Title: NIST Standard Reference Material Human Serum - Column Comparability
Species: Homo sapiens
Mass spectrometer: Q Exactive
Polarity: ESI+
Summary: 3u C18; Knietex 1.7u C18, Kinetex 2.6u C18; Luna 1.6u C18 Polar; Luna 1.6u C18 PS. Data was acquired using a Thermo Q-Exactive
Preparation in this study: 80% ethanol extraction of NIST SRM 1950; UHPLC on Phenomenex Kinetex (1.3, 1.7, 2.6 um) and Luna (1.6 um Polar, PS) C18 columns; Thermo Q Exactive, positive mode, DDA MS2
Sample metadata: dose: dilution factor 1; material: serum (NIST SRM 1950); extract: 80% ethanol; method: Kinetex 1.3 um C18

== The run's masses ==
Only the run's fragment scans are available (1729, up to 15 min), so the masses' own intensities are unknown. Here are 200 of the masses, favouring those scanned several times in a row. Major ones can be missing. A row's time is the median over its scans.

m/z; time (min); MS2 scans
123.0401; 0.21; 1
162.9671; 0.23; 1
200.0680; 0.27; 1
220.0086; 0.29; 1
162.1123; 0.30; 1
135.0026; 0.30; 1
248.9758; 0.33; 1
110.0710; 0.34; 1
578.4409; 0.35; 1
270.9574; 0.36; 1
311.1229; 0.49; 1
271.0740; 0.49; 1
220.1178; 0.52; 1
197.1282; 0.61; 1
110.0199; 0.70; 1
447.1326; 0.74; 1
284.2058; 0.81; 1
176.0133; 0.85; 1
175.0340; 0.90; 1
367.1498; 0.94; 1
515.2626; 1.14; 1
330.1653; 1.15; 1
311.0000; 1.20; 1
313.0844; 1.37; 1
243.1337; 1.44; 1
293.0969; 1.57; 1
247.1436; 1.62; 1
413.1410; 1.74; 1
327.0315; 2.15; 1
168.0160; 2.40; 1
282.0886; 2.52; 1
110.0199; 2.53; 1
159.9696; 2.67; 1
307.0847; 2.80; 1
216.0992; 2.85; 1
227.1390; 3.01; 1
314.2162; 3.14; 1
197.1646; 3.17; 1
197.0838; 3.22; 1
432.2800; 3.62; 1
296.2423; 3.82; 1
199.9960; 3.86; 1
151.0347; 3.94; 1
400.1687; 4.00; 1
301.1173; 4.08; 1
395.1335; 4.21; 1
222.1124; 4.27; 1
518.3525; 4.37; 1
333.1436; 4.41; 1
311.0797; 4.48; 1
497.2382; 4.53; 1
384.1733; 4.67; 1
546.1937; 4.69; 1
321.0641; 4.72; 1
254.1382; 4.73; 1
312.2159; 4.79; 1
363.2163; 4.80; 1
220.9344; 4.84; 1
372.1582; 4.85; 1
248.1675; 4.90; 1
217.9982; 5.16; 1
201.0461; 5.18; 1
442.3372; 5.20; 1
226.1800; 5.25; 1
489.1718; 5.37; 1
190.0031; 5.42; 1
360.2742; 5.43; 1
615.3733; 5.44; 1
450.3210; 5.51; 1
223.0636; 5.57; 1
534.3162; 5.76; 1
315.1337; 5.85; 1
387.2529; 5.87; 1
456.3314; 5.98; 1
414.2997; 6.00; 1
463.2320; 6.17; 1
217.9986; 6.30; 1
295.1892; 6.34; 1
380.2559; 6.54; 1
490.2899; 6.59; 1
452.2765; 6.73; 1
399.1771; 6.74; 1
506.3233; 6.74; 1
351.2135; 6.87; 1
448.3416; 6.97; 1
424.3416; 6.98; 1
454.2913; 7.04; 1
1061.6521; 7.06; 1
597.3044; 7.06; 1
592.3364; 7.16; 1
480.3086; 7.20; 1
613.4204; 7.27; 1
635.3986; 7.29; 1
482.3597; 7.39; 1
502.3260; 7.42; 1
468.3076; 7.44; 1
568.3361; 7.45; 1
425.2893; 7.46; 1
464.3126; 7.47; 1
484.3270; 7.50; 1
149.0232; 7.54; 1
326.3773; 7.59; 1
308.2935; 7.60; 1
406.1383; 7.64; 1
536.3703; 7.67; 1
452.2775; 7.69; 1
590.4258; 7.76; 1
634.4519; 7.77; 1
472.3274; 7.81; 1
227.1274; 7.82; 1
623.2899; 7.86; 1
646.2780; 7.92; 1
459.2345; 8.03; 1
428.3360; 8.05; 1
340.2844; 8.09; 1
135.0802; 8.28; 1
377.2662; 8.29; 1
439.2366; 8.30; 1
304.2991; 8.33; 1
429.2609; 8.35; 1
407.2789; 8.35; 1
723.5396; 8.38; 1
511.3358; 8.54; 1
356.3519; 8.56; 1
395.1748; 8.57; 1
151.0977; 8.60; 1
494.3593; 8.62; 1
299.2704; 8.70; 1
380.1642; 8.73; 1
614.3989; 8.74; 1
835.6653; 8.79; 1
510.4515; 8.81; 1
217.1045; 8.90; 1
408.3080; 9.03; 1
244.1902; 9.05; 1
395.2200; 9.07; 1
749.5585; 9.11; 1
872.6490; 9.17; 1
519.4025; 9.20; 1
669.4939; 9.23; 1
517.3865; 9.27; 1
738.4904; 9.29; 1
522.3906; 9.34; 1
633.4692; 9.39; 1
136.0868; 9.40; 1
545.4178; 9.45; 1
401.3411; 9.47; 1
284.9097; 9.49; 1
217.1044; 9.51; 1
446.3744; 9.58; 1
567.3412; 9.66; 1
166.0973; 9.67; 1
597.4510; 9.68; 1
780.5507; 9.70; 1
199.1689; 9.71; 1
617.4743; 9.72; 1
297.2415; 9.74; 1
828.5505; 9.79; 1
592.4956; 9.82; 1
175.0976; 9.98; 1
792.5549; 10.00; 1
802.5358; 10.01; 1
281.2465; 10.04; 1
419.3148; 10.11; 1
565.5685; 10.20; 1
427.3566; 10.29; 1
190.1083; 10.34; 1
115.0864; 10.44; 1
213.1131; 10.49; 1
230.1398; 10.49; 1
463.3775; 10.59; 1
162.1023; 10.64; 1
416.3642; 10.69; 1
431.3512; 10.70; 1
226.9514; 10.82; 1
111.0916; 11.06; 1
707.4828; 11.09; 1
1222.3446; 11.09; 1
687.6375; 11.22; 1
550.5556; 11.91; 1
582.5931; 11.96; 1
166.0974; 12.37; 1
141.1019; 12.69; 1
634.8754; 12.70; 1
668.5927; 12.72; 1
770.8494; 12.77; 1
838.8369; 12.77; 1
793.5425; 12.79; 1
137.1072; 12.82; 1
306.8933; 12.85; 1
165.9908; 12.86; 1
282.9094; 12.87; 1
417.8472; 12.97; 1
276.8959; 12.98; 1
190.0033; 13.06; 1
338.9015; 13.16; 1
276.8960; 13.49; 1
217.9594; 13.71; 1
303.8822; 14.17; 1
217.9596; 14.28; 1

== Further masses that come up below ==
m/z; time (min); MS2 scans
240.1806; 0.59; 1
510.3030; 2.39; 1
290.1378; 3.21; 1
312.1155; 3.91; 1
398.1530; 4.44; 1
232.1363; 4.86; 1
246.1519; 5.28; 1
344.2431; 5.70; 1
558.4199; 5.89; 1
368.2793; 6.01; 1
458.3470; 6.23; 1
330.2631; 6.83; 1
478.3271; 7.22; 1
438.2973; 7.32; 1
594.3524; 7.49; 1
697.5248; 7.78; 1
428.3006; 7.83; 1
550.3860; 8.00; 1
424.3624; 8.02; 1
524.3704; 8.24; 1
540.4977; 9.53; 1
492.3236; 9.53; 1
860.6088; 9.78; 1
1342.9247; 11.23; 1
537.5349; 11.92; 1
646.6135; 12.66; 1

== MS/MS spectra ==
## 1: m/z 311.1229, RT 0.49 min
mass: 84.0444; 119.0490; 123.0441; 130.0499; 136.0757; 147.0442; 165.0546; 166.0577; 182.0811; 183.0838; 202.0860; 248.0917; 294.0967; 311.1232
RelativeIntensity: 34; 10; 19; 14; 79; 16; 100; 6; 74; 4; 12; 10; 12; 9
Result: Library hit: Glutamyltyrosine; C14H18N2O6; [M+H]+; O=C(O)C(Cc1ccc(O)cc1)N=C(O)CCC(N)C(=O)O. Class: Organic acids and derivatives > Carboxylic acids and derivatives.
Annotated peaks:
- m/z 311.1232 precursor
- m/z 294.0967 C14H16NO6+ (NH3 lost)
- m/z 248.0917 C13H14NO4+ (CH5NO2 lost)
- m/z 202.0860 C12H12NO2+
- m/z 182.0811 C9H12NO3+
- m/z 165.0546 C9H9O3+
- m/z 147.0442 C9H7O2+
- m/z 136.0757 C8H10NO+ tyrosine immonium
- m/z 130.0499 C5H8NO3+
- m/z 123.0441 C7H7O2+
- m/z 119.0490 C8H7O+
- m/z 84.0444 C4H6NO+

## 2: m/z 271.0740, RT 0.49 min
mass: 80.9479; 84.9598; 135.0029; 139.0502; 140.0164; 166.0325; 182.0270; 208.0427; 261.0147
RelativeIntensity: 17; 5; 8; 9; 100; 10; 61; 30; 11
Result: [M+H]+ of C11H14N2O4S, probably 3-(Cystein-S-yl)paracetamol, CC(=O)Nc1ccc(O)c(SCC(N)C(=O)O)c1. (p = 0.74). Class: Carboxylic acids and derivatives.
Annotated peaks:
- m/z 208.0427 C10H10NO2S+ (CH5NO2 lost)
- m/z 182.0270 C8H8NO2S+ (C3H7NO2 lost)
- m/z 166.0325 C8H8NOS+
- m/z 140.0164 C6H6NOS+
- m/z 139.0502 C6H7N2O2+
Ranked candidates for C11H14N2O4S [M+H]+:
- 0.74 3-(Cystein-S-yl)paracetamol, CC(=O)Nc1ccc(O)c(SCC(N)C(=O)O)c1
- 0.26 other

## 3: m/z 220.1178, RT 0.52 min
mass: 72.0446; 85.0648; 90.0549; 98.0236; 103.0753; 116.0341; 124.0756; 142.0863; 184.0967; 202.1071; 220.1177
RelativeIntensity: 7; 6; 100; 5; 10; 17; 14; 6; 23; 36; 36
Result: Putatively pantothenic acid (C9H17NO5, [M+H]+): CC(C)(CO)C(O)C(=O)NCCC(=O)O. Compound class: Organic oxygen compounds > Organooxygen compounds.
Annotated peaks:
- m/z 220.1177 precursor
- m/z 202.1071 C9H16NO4+ (H2O lost)
- m/z 184.0967 C9H14NO3+ (2 H2O lost)
- m/z 142.0863 C7H12NO2+ (C2H6O3 lost)
- m/z 124.0756 C7H10NO+
- m/z 116.0341 C4H6NO3+
- m/z 103.0753 C5H11O2+
- m/z 98.0236 C4H4NO2+
- m/z 90.0549 C3H8NO2+
- m/z 85.0648 C5H9O+
- m/z 72.0446 C3H6NO+

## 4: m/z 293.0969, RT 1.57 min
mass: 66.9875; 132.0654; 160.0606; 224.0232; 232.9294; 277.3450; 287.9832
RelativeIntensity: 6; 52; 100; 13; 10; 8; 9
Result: [M+H]+ of C10H16N2O8; best candidate, uncertain: EDTA, O=C(O)CN(CCN(CC(=O)O)CC(=O)O)CC(=O)O. (p = 0.60). Class: Carboxylic acids and derivatives.
Annotated peaks:
- m/z 160.0606 C6H10NO4+
- m/z 132.0654 C5H10NO3+
Ranked candidates for C10H16N2O8 [M+H]+:
- 0.60 EDTA, O=C(O)CN(CCN(CC(=O)O)CC(=O)O)CC(=O)O
- 0.40 other

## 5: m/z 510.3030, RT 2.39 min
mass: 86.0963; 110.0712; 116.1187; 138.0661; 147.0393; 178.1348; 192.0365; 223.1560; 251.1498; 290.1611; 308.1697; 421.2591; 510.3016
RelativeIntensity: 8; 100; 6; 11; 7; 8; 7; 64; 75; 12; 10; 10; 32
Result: [M+H]+ of C23H39N7O6; a weak lead is CC(C)CC(NC(=O)CNC(=O)C(CC(C)C)NC(=O)C(N)Cc1cnc[nH]1)C(=O)NC(C)C(=O)O or something close to it. (p = 0.52). Class: Polypeptides.
Annotated peaks:
- m/z 510.3016 precursor
- m/z 290.1611 C14H20N5O2+
- m/z 223.1560 C11H19N4O+
- m/z 147.0393 C4H7N2O4+
- m/z 138.0661 C6H8N3O+
- m/z 116.1187 C5H14N3+
- m/z 110.0712 C5H8N3+
- m/z 86.0963 C5H12N+
Ranked candidates for C23H39N7O6 [M+H]+:
- 0.16 CC(C)CC(NC(=O)CNC(=O)C(CC(C)C)NC(=O)C(N)Cc1cnc[nH]1)C(=O)NC(C)C(=O)O
- 0.03 CCC(C)C(NC(=O)C(N)Cc1cnc[nH]1)C(=O)NCC(=O)NC(CC(C)C)C(=O)NC(C)C(=O)O (in silico)
- 0.81 other

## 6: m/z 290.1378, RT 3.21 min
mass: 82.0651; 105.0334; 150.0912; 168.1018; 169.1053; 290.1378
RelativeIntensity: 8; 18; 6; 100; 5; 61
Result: C16H19NO4, seen as [M+H]+. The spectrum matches Benzoylecgonine, c1cccc(C(=O)OC2CC3CCC(C2C(=O)O)N3C)c1 (MSI level 2). Belongs to Benzenoids > Benzene and substituted derivatives.
Annotated peaks:
- m/z 290.1378 precursor
- m/z 168.1018 C9H14NO2+
- m/z 150.0912 C9H12NO+
- m/z 105.0334 C7H5O+ benzoyl
- m/z 82.0651 C5H8N+

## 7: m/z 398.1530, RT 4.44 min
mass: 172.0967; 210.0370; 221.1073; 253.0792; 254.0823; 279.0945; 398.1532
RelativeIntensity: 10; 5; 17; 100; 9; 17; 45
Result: [M+H]+ of C21H23N3O3S, probably O=C(O)COCCN1CCN(C2=Nc3ccccc3Sc3ccccc32)CC1. (p = 0.75). Class: Benzothiazepines.
Annotated peaks:
- m/z 398.1532 precursor
- m/z 279.0945 C17H15N2S+
- m/z 253.0792 C15H13N2S+
- m/z 221.1073 C15H13N2+
- m/z 210.0370 C13H8NS+
- m/z 172.0967 C8H14NO3+
Ranked candidates for C21H23N3O3S [M+H]+:
- 0.75 O=C(O)COCCN1CCN(C2=Nc3ccccc3Sc3ccccc32)CC1
- 0.25 other

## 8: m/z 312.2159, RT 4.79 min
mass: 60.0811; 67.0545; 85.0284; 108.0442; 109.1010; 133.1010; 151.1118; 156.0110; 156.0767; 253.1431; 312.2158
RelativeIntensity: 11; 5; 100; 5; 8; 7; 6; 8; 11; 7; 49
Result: CAR 10:2, C17H29NO4, [M+H]+; acylcarnitine by its class-specific fragments.
Annotated peaks:
- m/z 312.2158 precursor
- m/z 253.1431 C14H21O4+ (C3H9N lost)
- m/z 151.1118 C10H15O+
- m/z 133.1010 C10H13+
- m/z 109.1010 C8H13+
- m/z 108.0442 C6H6NO+
- m/z 85.0284 C4H5O2+
- m/z 67.0545 C5H7+
- m/z 60.0811 C3H10N+

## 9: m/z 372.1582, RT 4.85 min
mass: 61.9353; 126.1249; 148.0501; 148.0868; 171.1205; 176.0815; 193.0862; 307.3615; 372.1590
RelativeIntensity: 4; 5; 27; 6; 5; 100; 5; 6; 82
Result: Best structure, with high confidence: Trazodone, O=c1n(CCCN2CCN(c3cccc(Cl)c3)CC2)nc2ccccn12 (C19H22ClN5O, [M+H]+). (p = 0.97). Class: Diazinanes.
Annotated peaks:
- m/z 372.1590 precursor
- m/z 176.0815 C9H10N3O+
- m/z 148.0868 C8H10N3+
- m/z 148.0501 C7H6N3O+
Ranked candidates for C19H22ClN5O [M+H]+:
- 0.97 Trazodone, O=c1n(CCCN2CCN(c3cccc(Cl)c3)CC2)nc2ccccn12
- 0.03 other

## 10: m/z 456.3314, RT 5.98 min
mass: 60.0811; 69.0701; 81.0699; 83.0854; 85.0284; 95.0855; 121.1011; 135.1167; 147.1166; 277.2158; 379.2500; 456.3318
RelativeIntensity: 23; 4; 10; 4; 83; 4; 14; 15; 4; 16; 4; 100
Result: [M+H]+ of CAR 18:2;O2, C25H45NO6 (rule-based lipid annotation).
Annotated peaks:
- m/z 456.3318 precursor
- m/z 277.2158 C18H29O2+
- m/z 147.1166 C11H15+
- m/z 135.1167 C10H15+
- m/z 121.1011 C9H13+
- m/z 95.0855 C7H11+
- m/z 85.0284 C4H5O2+
- m/z 83.0854 C6H11+
- m/z 81.0699 C6H9+
- m/z 69.0701 C5H9+
- m/z 60.0811 C3H10N+

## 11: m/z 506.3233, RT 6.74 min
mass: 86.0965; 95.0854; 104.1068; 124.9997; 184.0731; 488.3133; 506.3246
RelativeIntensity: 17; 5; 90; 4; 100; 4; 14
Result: lysophosphatidylcholine; LPC 17:2; C25H48NO7P; [M+H]+. Double-bond position and branching are not determined.
Annotated peaks:
- m/z 506.3246 precursor
- m/z 488.3133 C25H47NO6P+ (H2O lost)
- m/z 184.0731 C5H15NO4P+
- m/z 124.9997 C2H6O4P+
- m/z 104.1068 C5H14NO+
- m/z 95.0854 C7H11+
- m/z 86.0965 C5H12N+

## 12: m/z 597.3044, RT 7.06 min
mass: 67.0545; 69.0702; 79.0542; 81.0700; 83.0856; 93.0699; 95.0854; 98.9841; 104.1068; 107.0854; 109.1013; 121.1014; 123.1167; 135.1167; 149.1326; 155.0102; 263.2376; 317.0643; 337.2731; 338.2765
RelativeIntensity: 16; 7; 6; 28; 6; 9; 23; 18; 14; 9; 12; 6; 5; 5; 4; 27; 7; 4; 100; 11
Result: A weak lead: LPI 18:2, C27H49O12P, [M+H]+. (p = 0.63).
Annotated peaks:
- m/z 337.2731 C21H37O3+
- m/z 263.2376 C18H31O+
- m/z 155.0102 C3H8O5P+
- m/z 149.1326 C11H17+
- m/z 135.1167 C10H15+
- m/z 123.1167 C9H15+
- m/z 121.1014 C9H13+
- m/z 109.1013 C8H13+
- m/z 107.0854 C8H11+
- m/z 98.9841 H4O4P+
- m/z 95.0854 C7H11+
- m/z 93.0699 C7H9+
- m/z 83.0856 C6H11+
- m/z 81.0700 C6H9+
- m/z 79.0542 C6H7+
- m/z 69.0702 C5H9+
- m/z 67.0545 C5H7+

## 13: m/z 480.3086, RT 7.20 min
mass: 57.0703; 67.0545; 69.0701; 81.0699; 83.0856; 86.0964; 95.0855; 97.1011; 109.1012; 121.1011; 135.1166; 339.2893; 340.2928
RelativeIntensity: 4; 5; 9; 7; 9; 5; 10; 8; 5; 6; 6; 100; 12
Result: Lipid: LPE 18:1 (C23H46NO7P, [M+H]+). The chain is known only by its carbons and double bonds.
Annotated peaks:
- m/z 339.2893 C21H39O3+
- m/z 135.1166 C10H15+
- m/z 121.1011 C9H13+
- m/z 109.1012 C8H13+
- m/z 97.1011 C7H13+
- m/z 95.0855 C7H11+
- m/z 83.0856 C6H11+
- m/z 81.0699 C6H9+
- m/z 69.0701 C5H9+
- m/z 67.0545 C5H7+
- m/z 57.0703 C4H9+

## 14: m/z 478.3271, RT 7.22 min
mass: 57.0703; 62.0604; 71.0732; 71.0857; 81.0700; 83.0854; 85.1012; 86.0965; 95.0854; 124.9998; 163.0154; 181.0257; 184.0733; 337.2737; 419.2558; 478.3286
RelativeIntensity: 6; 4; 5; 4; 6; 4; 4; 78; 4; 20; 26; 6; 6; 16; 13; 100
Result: A weak lead: LPC 16:0, C24H50NO7P, [M+H-H2O]+. (p = 0.57).
Annotated peaks:
- m/z 478.3286 precursor
- m/z 419.2558 C21H40O6P+ (C3H9N lost)
- m/z 337.2737 C21H37O3+
- m/z 184.0733 C5H15NO4P+
- m/z 181.0257 C5H10O5P+
- m/z 163.0154 C5H8O4P+
- m/z 124.9998 C2H6O4P+
- m/z 95.0854 C7H11+
- m/z 86.0965 C5H12N+
- m/z 85.1012 C6H13+
- m/z 83.0854 C6H11+
- m/z 81.0700 C6H9+
- m/z 71.0857 C5H11+
- m/z 62.0604 C2H8NO+
- m/z 57.0703 C4H9+

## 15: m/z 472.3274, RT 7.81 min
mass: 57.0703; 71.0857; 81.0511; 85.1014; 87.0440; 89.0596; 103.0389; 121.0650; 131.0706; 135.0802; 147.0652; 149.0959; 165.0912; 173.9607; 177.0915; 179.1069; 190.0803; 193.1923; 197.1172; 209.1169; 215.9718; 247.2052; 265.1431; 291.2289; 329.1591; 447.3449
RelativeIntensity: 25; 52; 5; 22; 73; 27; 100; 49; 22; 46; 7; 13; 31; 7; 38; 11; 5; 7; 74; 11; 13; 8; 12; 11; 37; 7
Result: [M+NH4]+ of C25H42O7; a weak lead is CCCCCCCCCc1ccc(OCCOCCOCCOCCOCC(=O)O)cc1 or something close to it. (p = 0.52).
Annotated peaks:
- m/z 329.1591 C16H25O7+
- m/z 247.2052 C17H27O+
- m/z 209.1169 C12H17O3+
- m/z 197.1172 C11H17O3+
- m/z 179.1069 C11H15O2+
- m/z 177.0915 C11H13O2+
- m/z 165.0912 C10H13O2+
- m/z 149.0959 C10H13O+
- m/z 147.0652 C6H11O4+
- m/z 135.0802 C9H11O+
- m/z 131.0706 C6H11O3+
- m/z 121.0650 C8H9O+
- m/z 103.0389 C4H7O3+
- m/z 87.0440 C4H7O2+
- m/z 85.1014 C6H13+
- m/z 71.0857 C5H11+
- m/z 57.0703 C4H9+
Ranked candidates for C25H42O7 [M+NH4]+:
- 0.11 CCCCCCCCCc1ccc(OCCOCCOCCOCCOCC(=O)O)cc1
- 0.09 CCC(C)CCC(CC)c1ccc(OCCOCCOCCOCCOCC(=O)O)cc1
- 0.05 CCCCCCC(C)(C)c1ccc(OCCOCCOCCOCCOCC(=O)O)cc1 (in silico)
- 0.75 other

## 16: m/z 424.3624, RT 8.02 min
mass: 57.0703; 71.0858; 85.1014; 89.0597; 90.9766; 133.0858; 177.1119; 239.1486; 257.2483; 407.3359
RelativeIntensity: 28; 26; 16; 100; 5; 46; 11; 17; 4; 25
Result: [M+NH4]+ of C22H46O6; a weak lead is Laureth-5, CCCCCCCCCCCCOCCOCCOCCOCCOCCO or something close to it. (p = 0.68). Class: Organooxygen compounds.
Annotated peaks:
- m/z 407.3359 C22H47O6+ (NH3 lost)
- m/z 239.1486 C10H23O6+
- m/z 85.1014 C6H13+
- m/z 71.0858 C5H11+
- m/z 57.0703 C4H9+

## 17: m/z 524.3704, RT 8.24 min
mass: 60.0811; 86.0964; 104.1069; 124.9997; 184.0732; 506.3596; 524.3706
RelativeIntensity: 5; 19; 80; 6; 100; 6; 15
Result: Fragments are those of a lysophosphatidylcholine. Mass fits LPC 18:0, C26H54NO7P, as [M+H]+.
Annotated peaks:
- m/z 524.3706 precursor
- m/z 506.3596 C26H53NO6P+ (H2O lost)
- m/z 184.0732 C5H15NO4P+
- m/z 124.9997 C2H6O4P+
- m/z 104.1069 C5H14NO+
- m/z 86.0964 C5H12N+
- m/z 60.0811 C3H10N+

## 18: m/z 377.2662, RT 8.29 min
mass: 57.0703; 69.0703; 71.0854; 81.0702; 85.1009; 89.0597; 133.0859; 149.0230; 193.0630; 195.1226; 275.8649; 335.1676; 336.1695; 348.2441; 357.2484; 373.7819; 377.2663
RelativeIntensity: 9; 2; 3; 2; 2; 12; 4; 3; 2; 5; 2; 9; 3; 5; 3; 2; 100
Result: Likely the lipid MG 18:2 (C21H38O4, [M+Na]+). This ion alone may not settle the call. (p = 0.88).
Annotated peaks:
- m/z 377.2663 precursor
- m/z 85.1009 C6H13+
- m/z 81.0702 C6H9+
- m/z 71.0854 C5H11+
- m/z 69.0703 C5H9+
- m/z 57.0703 C4H9+

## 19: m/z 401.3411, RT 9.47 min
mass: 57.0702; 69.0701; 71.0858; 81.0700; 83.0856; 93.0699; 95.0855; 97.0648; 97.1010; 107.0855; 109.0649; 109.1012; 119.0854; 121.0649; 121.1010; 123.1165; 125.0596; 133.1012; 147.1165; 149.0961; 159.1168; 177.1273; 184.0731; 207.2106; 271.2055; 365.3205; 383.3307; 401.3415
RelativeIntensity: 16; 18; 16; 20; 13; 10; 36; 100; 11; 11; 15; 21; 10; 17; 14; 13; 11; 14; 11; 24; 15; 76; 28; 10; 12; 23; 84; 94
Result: [M+H]+ of C27H44O2; best candidate, uncertain: 7-alpha-hydroxy-4-cholesten-3-one, CC(C)CCCC(C)C1CCC2C3C(O)CC4=CC(=O)CCC4(C)C3CCC12C. (p = 0.53). Class: Steroids and steroid derivatives.
Annotated peaks:
- m/z 401.3415 precursor
- m/z 383.3307 C27H43O+ (H2O lost)
- m/z 365.3205 C27H41+ (2 H2O lost)
- m/z 271.2055 C19H27O+
- m/z 207.2106 C15H27+
- m/z 177.1273 C12H17O+
- m/z 159.1168 C12H15+
- m/z 149.0961 C10H13O+
- m/z 147.1165 C11H15+
- m/z 133.1012 C10H13+
- m/z 125.0596 C7H9O2+
- m/z 123.1165 C9H15+
- m/z 121.1010 C9H13+
- m/z 121.0649 C8H9O+
- m/z 119.0854 C9H11+
- m/z 109.1012 C8H13+
- m/z 109.0649 C7H9O+
- m/z 107.0855 C8H11+
- m/z 97.1010 C7H13+
- m/z 97.0648 C6H9O+
- m/z 95.0855 C7H11+
- m/z 93.0699 C7H9+
- m/z 83.0856 C6H11+
- m/z 81.0700 C6H9+
- m/z 71.0858 C5H11+
- m/z 69.0701 C5H9+
- m/z 57.0702 C4H9+
Ranked candidates for C27H44O2 [M+H]+:
- 0.53 7-alpha-hydroxy-4-cholesten-3-one, CC(C)CCCC(C)C1CCC2C3C(O)CC4=CC(=O)CCC4(C)C3CCC12C
- 0.08 CC(C)CCCC(C)C1CC(O)C2C3CC=C4CC(=O)CCC4(C)C3CCC12C
- 0.06 CC(C)CCCC(C)C1CCC2C3CC(O)C4=CC(=O)CCC4(C)C3CCC12C
- 0.05 CC(C)CCCC(C)C1CCC2C3CCC4=CC(=O)CCC4(C)C3C(O)CC12C
- 0.04 CC(C)CCCC(C)C1CCC2C3CCC4=CC(=O)CC(O)C4(C)C3CCC12C
- 0.24 other

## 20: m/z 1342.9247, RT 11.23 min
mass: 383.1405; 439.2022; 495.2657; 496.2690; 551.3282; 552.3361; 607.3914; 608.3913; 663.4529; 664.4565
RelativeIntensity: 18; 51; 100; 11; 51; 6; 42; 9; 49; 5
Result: [2M+NH4]+ of C42H63O4P, probably Tris(2,4-di-tert-butylphenyl)phosphate, CC(C)(C)c1ccc(OP(=O)(Oc2ccc(C(C)(C)C)cc2C(C)(C)C)Oc2ccc(C(C)(C)C)cc2C(C)(C)C)c(C(C)(C)C)c1. (p = 0.78). Class: Organic phosphoric acids and derivatives. This ion alone may not settle the call.
Annotated peaks:
- m/z 383.1405 C22H24O4P+

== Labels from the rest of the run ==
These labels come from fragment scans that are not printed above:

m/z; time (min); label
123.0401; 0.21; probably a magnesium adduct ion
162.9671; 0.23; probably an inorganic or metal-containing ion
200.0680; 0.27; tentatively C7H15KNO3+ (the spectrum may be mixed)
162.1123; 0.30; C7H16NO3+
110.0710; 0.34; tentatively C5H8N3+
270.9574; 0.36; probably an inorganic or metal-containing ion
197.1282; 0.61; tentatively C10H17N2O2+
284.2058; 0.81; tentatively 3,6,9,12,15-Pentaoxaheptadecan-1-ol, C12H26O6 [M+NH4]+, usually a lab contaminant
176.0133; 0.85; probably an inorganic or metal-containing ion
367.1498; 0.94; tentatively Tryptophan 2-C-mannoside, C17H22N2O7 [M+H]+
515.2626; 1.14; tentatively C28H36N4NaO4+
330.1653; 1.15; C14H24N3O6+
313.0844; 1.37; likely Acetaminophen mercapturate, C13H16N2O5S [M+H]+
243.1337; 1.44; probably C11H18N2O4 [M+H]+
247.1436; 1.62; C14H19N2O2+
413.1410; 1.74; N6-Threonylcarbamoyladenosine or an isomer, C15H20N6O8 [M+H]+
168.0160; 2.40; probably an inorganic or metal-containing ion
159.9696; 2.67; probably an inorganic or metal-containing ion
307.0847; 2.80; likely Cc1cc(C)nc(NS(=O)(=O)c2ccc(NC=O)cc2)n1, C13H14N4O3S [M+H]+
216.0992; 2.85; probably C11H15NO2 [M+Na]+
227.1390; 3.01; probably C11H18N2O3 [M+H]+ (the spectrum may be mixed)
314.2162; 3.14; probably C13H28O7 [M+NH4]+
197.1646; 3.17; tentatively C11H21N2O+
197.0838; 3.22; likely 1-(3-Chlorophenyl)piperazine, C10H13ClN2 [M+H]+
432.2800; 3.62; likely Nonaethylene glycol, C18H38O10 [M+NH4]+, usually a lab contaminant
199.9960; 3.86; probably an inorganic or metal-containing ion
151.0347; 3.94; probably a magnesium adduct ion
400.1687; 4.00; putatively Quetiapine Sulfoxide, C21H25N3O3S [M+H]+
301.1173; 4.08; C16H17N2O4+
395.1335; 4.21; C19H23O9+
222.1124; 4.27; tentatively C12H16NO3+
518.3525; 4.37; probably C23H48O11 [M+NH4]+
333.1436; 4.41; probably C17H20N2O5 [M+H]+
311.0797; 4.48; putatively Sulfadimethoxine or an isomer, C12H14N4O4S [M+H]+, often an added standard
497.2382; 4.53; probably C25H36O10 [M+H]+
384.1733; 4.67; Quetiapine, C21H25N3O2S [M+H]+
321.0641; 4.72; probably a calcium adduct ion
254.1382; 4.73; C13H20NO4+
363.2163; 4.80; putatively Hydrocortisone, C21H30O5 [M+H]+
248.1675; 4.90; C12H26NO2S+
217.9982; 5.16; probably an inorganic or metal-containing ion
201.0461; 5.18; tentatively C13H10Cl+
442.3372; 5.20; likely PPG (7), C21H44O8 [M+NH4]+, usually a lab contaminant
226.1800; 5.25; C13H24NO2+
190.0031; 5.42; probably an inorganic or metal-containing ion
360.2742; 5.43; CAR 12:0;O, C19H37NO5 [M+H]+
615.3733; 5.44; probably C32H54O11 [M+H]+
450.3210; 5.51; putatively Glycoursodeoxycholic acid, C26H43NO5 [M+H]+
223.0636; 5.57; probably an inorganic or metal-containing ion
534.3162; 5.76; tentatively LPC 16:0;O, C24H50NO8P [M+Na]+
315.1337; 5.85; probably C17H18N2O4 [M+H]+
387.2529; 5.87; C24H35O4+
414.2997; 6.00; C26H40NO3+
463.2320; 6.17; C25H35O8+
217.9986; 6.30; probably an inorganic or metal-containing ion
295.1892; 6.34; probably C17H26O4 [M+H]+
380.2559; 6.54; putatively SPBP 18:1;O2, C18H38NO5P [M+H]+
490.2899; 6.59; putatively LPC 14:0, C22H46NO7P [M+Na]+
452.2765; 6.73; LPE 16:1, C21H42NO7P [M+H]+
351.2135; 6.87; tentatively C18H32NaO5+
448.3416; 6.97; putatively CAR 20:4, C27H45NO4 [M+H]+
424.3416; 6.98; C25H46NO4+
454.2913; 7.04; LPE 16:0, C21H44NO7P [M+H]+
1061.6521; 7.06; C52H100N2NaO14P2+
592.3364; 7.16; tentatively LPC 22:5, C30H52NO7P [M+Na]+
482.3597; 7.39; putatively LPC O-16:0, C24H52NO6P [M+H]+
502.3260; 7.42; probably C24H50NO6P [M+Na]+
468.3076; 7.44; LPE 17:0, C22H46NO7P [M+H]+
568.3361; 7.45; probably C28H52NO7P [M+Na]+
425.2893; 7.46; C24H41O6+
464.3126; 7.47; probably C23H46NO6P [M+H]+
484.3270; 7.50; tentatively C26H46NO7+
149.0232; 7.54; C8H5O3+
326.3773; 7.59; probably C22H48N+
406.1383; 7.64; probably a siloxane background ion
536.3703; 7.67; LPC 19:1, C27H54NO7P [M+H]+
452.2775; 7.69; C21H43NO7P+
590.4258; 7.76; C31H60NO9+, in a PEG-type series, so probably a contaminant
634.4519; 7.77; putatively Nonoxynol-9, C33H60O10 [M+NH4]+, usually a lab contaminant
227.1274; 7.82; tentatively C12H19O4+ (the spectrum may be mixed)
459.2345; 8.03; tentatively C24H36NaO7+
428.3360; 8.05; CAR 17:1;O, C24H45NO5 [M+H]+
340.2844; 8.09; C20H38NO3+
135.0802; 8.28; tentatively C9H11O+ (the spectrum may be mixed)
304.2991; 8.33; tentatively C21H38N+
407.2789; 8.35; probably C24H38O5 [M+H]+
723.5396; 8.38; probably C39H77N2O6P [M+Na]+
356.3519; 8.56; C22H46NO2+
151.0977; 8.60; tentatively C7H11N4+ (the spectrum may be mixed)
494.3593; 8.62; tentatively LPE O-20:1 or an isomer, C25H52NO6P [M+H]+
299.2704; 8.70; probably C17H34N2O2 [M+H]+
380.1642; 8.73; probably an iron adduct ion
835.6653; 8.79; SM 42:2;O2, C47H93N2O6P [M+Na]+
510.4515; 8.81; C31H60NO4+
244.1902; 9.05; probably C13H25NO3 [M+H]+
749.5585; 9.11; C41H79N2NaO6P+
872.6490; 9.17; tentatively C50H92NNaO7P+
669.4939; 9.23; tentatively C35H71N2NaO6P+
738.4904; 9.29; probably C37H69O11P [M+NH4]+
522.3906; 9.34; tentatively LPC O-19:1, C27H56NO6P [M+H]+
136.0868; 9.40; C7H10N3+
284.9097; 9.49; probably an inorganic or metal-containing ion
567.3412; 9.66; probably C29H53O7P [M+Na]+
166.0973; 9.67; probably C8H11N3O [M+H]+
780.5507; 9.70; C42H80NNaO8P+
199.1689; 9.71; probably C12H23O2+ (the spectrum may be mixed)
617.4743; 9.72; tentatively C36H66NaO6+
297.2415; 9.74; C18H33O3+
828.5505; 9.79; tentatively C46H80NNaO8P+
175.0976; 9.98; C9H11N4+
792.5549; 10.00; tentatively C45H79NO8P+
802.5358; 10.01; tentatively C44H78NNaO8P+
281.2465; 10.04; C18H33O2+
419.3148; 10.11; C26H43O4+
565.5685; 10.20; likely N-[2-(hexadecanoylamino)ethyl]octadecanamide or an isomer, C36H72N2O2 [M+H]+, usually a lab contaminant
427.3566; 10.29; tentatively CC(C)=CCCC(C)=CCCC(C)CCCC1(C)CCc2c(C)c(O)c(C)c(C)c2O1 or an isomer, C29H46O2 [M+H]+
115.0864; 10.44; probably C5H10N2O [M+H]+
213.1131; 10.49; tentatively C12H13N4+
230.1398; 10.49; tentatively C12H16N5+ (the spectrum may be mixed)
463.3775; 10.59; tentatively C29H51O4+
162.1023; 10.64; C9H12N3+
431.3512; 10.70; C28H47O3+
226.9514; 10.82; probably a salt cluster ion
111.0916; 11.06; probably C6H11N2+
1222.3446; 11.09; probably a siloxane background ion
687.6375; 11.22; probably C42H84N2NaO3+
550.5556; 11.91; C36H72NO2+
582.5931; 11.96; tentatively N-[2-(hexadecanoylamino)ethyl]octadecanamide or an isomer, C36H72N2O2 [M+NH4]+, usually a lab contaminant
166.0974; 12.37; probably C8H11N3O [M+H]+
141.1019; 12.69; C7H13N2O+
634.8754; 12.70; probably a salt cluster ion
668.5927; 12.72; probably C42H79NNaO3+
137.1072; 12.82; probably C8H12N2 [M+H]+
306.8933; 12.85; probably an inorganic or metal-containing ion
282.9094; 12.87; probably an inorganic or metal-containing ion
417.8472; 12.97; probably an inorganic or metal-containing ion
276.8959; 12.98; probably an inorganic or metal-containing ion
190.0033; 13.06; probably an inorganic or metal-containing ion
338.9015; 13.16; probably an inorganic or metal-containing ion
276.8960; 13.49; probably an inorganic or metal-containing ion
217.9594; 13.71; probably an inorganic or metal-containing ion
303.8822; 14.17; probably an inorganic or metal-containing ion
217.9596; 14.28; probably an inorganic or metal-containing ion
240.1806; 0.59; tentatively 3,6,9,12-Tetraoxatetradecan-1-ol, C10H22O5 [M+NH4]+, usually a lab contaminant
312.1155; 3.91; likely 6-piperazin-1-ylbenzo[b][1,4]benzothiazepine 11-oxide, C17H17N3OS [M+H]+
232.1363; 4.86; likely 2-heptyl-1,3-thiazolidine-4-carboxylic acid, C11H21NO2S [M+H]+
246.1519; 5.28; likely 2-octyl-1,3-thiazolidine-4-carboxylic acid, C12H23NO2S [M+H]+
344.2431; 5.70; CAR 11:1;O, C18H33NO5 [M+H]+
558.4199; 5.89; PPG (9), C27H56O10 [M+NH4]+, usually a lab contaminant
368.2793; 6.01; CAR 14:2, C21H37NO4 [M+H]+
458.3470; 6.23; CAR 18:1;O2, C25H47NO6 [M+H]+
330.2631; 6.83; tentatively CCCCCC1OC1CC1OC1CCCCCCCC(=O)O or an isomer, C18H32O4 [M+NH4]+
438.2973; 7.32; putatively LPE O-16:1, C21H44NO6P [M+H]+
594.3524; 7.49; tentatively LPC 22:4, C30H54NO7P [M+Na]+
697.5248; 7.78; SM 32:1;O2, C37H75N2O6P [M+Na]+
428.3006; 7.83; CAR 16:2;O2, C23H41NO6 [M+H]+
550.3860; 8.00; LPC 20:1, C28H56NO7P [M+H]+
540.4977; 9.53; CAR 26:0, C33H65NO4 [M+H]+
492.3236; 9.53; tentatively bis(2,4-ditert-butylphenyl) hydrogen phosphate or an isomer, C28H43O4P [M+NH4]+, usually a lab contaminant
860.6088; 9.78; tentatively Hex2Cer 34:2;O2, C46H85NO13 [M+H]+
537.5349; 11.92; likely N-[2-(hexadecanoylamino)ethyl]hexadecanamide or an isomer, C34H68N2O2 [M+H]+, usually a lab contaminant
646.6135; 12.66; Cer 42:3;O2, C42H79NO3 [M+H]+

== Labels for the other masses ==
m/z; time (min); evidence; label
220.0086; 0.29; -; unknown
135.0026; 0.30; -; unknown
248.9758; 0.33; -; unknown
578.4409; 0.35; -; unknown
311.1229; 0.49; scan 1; putatively Glutamyltyrosine, C14H18N2O6 [M+H]+
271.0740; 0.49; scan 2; likely 3-(Cystein-S-yl)paracetamol, C11H14N2O4S [M+H]+
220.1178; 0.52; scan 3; putatively pantothenic acid, C9H17NO5 [M+H]+
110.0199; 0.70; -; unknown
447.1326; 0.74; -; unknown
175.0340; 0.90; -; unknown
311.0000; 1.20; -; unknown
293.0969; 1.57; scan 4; tentatively EDTA, C10H16N2O8 [M+H]+, usually a lab contaminant
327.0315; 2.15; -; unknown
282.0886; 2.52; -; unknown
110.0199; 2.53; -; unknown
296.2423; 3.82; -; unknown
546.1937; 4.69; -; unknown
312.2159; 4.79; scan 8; CAR 10:2, C17H29NO4 [M+H]+
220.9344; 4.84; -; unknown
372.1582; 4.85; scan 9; Trazodone, C19H22ClN5O [M+H]+
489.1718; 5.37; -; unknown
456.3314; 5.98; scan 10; CAR 18:2;O2, C25H45NO6 [M+H]+
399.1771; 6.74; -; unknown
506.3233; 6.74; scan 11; LPC 17:2, C25H48NO7P [M+H]+
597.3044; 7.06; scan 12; tentatively LPI 18:2, C27H49O12P [M+H]+
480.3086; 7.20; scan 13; LPE 18:1, C23H46NO7P [M+H]+
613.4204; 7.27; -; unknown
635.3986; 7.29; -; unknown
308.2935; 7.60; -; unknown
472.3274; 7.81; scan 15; tentatively CCCCCCCCCc1ccc(OCCOCCOCCOCCOCC(=O)O)cc1 or an isomer, C25H42O7 [M+NH4]+, usually a lab contaminant
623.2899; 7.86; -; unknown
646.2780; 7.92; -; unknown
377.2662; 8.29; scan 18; likely MG 18:2, C21H38O4 [M+Na]+
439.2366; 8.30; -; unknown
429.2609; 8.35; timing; probably [M+Na]+ of the molecule that gives 407.2789 (C24H38O5)
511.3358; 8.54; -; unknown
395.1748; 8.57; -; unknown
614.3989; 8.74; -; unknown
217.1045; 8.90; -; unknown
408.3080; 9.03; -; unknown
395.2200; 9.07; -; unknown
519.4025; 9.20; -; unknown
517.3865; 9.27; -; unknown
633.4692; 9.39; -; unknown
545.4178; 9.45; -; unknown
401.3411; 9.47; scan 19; tentatively 7-alpha-hydroxy-4-cholesten-3-one, C27H44O2 [M+H]+
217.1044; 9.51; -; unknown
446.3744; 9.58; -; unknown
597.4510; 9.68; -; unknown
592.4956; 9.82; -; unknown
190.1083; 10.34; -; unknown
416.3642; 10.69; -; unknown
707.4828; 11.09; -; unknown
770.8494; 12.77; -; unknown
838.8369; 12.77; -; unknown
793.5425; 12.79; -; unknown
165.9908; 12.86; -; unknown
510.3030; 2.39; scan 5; tentatively CC(C)CC(NC(=O)CNC(=O)C(CC(C)C)NC(=O)C(N)Cc1cnc[nH]1)C(=O)NC(C)C(=O)O or an isomer, C23H39N7O6 [M+H]+
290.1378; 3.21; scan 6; putatively Benzoylecgonine, C16H19NO4 [M+H]+
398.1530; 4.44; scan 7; likely O=C(O)COCCN1CCN(C2=Nc3ccccc3Sc3ccccc32)CC1, C21H23N3O3S [M+H]+
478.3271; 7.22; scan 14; tentatively LPC 16:0, C24H50NO7P [M+H-H2O]+
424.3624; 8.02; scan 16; tentatively Laureth-5 or an isomer, C22H46O6 [M+NH4]+, usually a lab contaminant
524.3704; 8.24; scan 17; LPC 18:0, C26H54NO7P [M+H]+
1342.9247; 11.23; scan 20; likely Tris(2,4-di-tert-butylphenyl)phosphate, C42H63O4P [2M+NH4]+, usually a lab contaminant

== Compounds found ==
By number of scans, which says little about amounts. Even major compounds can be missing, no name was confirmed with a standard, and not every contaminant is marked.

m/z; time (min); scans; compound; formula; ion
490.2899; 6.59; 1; putatively LPC 14:0; C22H46NO7P; [M+Na]+
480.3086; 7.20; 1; LPE 18:1; C23H46NO7P; [M+H]+
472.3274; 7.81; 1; tentatively CCCCCCCCCc1ccc(OCCOCCOCCOCCOCC(=O)O)cc1 or an isomer, usually a lab contaminant; C25H42O7; [M+NH4]+
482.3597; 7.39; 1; putatively LPC O-16:0; C24H52NO6P; [M+H]+
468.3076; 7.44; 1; LPE 17:0; C22H46NO7P; [M+H]+
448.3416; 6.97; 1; putatively CAR 20:4; C27H45NO4; [M+H]+
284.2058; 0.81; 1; tentatively 3,6,9,12,15-Pentaoxaheptadecan-1-ol, usually a lab contaminant; C12H26O6; [M+NH4]+
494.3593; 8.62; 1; tentatively LPE O-20:1 or an isomer; C25H52NO6P; [M+H]+
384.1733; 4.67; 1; Quetiapine; C21H25N3O2S; [M+H]+
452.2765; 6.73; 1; LPE 16:1; C21H42NO7P; [M+H]+
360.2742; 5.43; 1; CAR 12:0;O; C19H37NO5; [M+H]+
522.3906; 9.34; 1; tentatively LPC O-19:1; C27H56NO6P; [M+H]+
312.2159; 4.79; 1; CAR 10:2; C17H29NO4; [M+H]+
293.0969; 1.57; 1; tentatively EDTA, usually a lab contaminant; C10H16N2O8; [M+H]+
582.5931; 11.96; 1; tentatively N-[2-(hexadecanoylamino)ethyl]octadecanamide or an isomer, usually a lab contaminant; C36H72N2O2; [M+NH4]+
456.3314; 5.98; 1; CAR 18:2;O2; C25H45NO6; [M+H]+
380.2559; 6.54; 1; putatively SPBP 18:1;O2; C18H38NO5P; [M+H]+
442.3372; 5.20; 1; likely PPG (7), usually a lab contaminant; C21H44O8; [M+NH4]+
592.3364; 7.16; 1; tentatively LPC 22:5; C30H52NO7P; [M+Na]+
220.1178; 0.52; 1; putatively pantothenic acid; C9H17NO5; [M+H]+
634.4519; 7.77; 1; putatively Nonoxynol-9, usually a lab contaminant; C33H60O10; [M+NH4]+
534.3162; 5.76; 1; tentatively LPC 16:0;O; C24H50NO8P; [M+Na]+
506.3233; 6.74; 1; LPC 17:2; C25H48NO7P; [M+H]+
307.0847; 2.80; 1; likely Cc1cc(C)nc(NS(=O)(=O)c2ccc(NC=O)cc2)n1; C13H14N4O3S; [M+H]+
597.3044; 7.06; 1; tentatively LPI 18:2; C27H49O12P; [M+H]+
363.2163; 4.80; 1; putatively Hydrocortisone; C21H30O5; [M+H]+
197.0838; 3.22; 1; likely 1-(3-Chlorophenyl)piperazine; C10H13ClN2; [M+H]+
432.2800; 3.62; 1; likely Nonaethylene glycol, usually a lab contaminant; C18H38O10; [M+NH4]+
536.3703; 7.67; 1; LPC 19:1; C27H54NO7P; [M+H]+
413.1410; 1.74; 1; N6-Threonylcarbamoyladenosine or an isomer; C15H20N6O8; [M+H]+
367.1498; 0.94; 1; tentatively Tryptophan 2-C-mannoside; C17H22N2O7; [M+H]+
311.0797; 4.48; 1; putatively Sulfadimethoxine or an isomer, often an added standard; C12H14N4O4S; [M+H]+
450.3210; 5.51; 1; putatively Glycoursodeoxycholic acid; C26H43NO5; [M+H]+
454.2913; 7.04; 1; LPE 16:0; C21H44NO7P; [M+H]+
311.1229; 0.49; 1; putatively Glutamyltyrosine; C14H18N2O6; [M+H]+
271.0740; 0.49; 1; likely 3-(Cystein-S-yl)paracetamol; C11H14N2O4S; [M+H]+
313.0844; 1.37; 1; likely Acetaminophen mercapturate; C13H16N2O5S; [M+H]+
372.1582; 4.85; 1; Trazodone; C19H22ClN5O; [M+H]+
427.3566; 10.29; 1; tentatively CC(C)=CCCC(C)=CCCC(C)CCCC1(C)CCc2c(C)c(O)c(C)c(C)c2O1 or an isomer; C29H46O2; [M+H]+
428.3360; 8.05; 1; CAR 17:1;O; C24H45NO5; [M+H]+
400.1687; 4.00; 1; putatively Quetiapine Sulfoxide; C21H25N3O3S; [M+H]+
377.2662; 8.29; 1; likely MG 18:2; C21H38O4; [M+Na]+
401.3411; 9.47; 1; tentatively 7-alpha-hydroxy-4-cholesten-3-one; C27H44O2; [M+H]+
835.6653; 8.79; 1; SM 42:2;O2; C47H93N2O6P; [M+Na]+
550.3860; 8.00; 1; LPC 20:1; C28H56NO7P; [M+H]+
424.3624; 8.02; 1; tentatively Laureth-5 or an isomer, usually a lab contaminant; C22H46O6; [M+NH4]+
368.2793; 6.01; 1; CAR 14:2; C21H37NO4; [M+H]+
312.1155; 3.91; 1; likely 6-piperazin-1-ylbenzo[b][1,4]benzothiazepine 11-oxide; C17H17N3OS; [M+H]+
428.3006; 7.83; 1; CAR 16:2;O2; C23H41NO6; [M+H]+
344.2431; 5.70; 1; CAR 11:1;O; C18H33NO5; [M+H]+
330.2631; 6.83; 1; tentatively CCCCCC1OC1CC1OC1CCCCCCCC(=O)O or an isomer; C18H32O4; [M+NH4]+
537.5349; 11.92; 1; likely N-[2-(hexadecanoylamino)ethyl]hexadecanamide or an isomer, usually a lab contaminant; C34H68N2O2; [M+H]+
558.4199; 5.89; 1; PPG (9), usually a lab contaminant; C27H56O10; [M+NH4]+
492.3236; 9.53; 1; tentatively bis(2,4-ditert-butylphenyl) hydrogen phosphate or an isomer, usually a lab contaminant; C28H43O4P; [M+NH4]+
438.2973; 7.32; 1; putatively LPE O-16:1; C21H44NO6P; [M+H]+
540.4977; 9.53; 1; CAR 26:0; C33H65NO4; [M+H]+
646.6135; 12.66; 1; Cer 42:3;O2; C42H79NO3; [M+H]+
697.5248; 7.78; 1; SM 32:1;O2; C37H75N2O6P; [M+Na]+
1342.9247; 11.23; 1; likely Tris(2,4-di-tert-butylphenyl)phosphate, usually a lab contaminant; C42H63O4P; [2M+NH4]+
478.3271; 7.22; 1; tentatively LPC 16:0; C24H50NO7P; [M+H-H2O]+
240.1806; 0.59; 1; tentatively 3,6,9,12-Tetraoxatetradecan-1-ol, usually a lab contaminant; C10H22O5; [M+NH4]+
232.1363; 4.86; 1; likely 2-heptyl-1,3-thiazolidine-4-carboxylic acid; C11H21NO2S; [M+H]+
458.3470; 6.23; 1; CAR 18:1;O2; C25H47NO6; [M+H]+
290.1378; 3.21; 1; putatively Benzoylecgonine; C16H19NO4; [M+H]+
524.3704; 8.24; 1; LPC 18:0; C26H54NO7P; [M+H]+
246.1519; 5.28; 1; likely 2-octyl-1,3-thiazolidine-4-carboxylic acid; C12H23NO2S; [M+H]+
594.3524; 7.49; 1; tentatively LPC 22:4; C30H54NO7P; [M+Na]+
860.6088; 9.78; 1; tentatively Hex2Cer 34:2;O2; C46H85NO13; [M+H]+
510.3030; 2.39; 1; tentatively CC(C)CC(NC(=O)CNC(=O)C(CC(C)C)NC(=O)C(N)Cc1cnc[nH]1)C(=O)NC(C)C(=O)O or an isomer; C23H39N7O6; [M+H]+
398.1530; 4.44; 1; likely O=C(O)COCCN1CCN(C2=Nc3ccccc3Sc3ccccc32)CC1; C21H23N3O3S; [M+H]+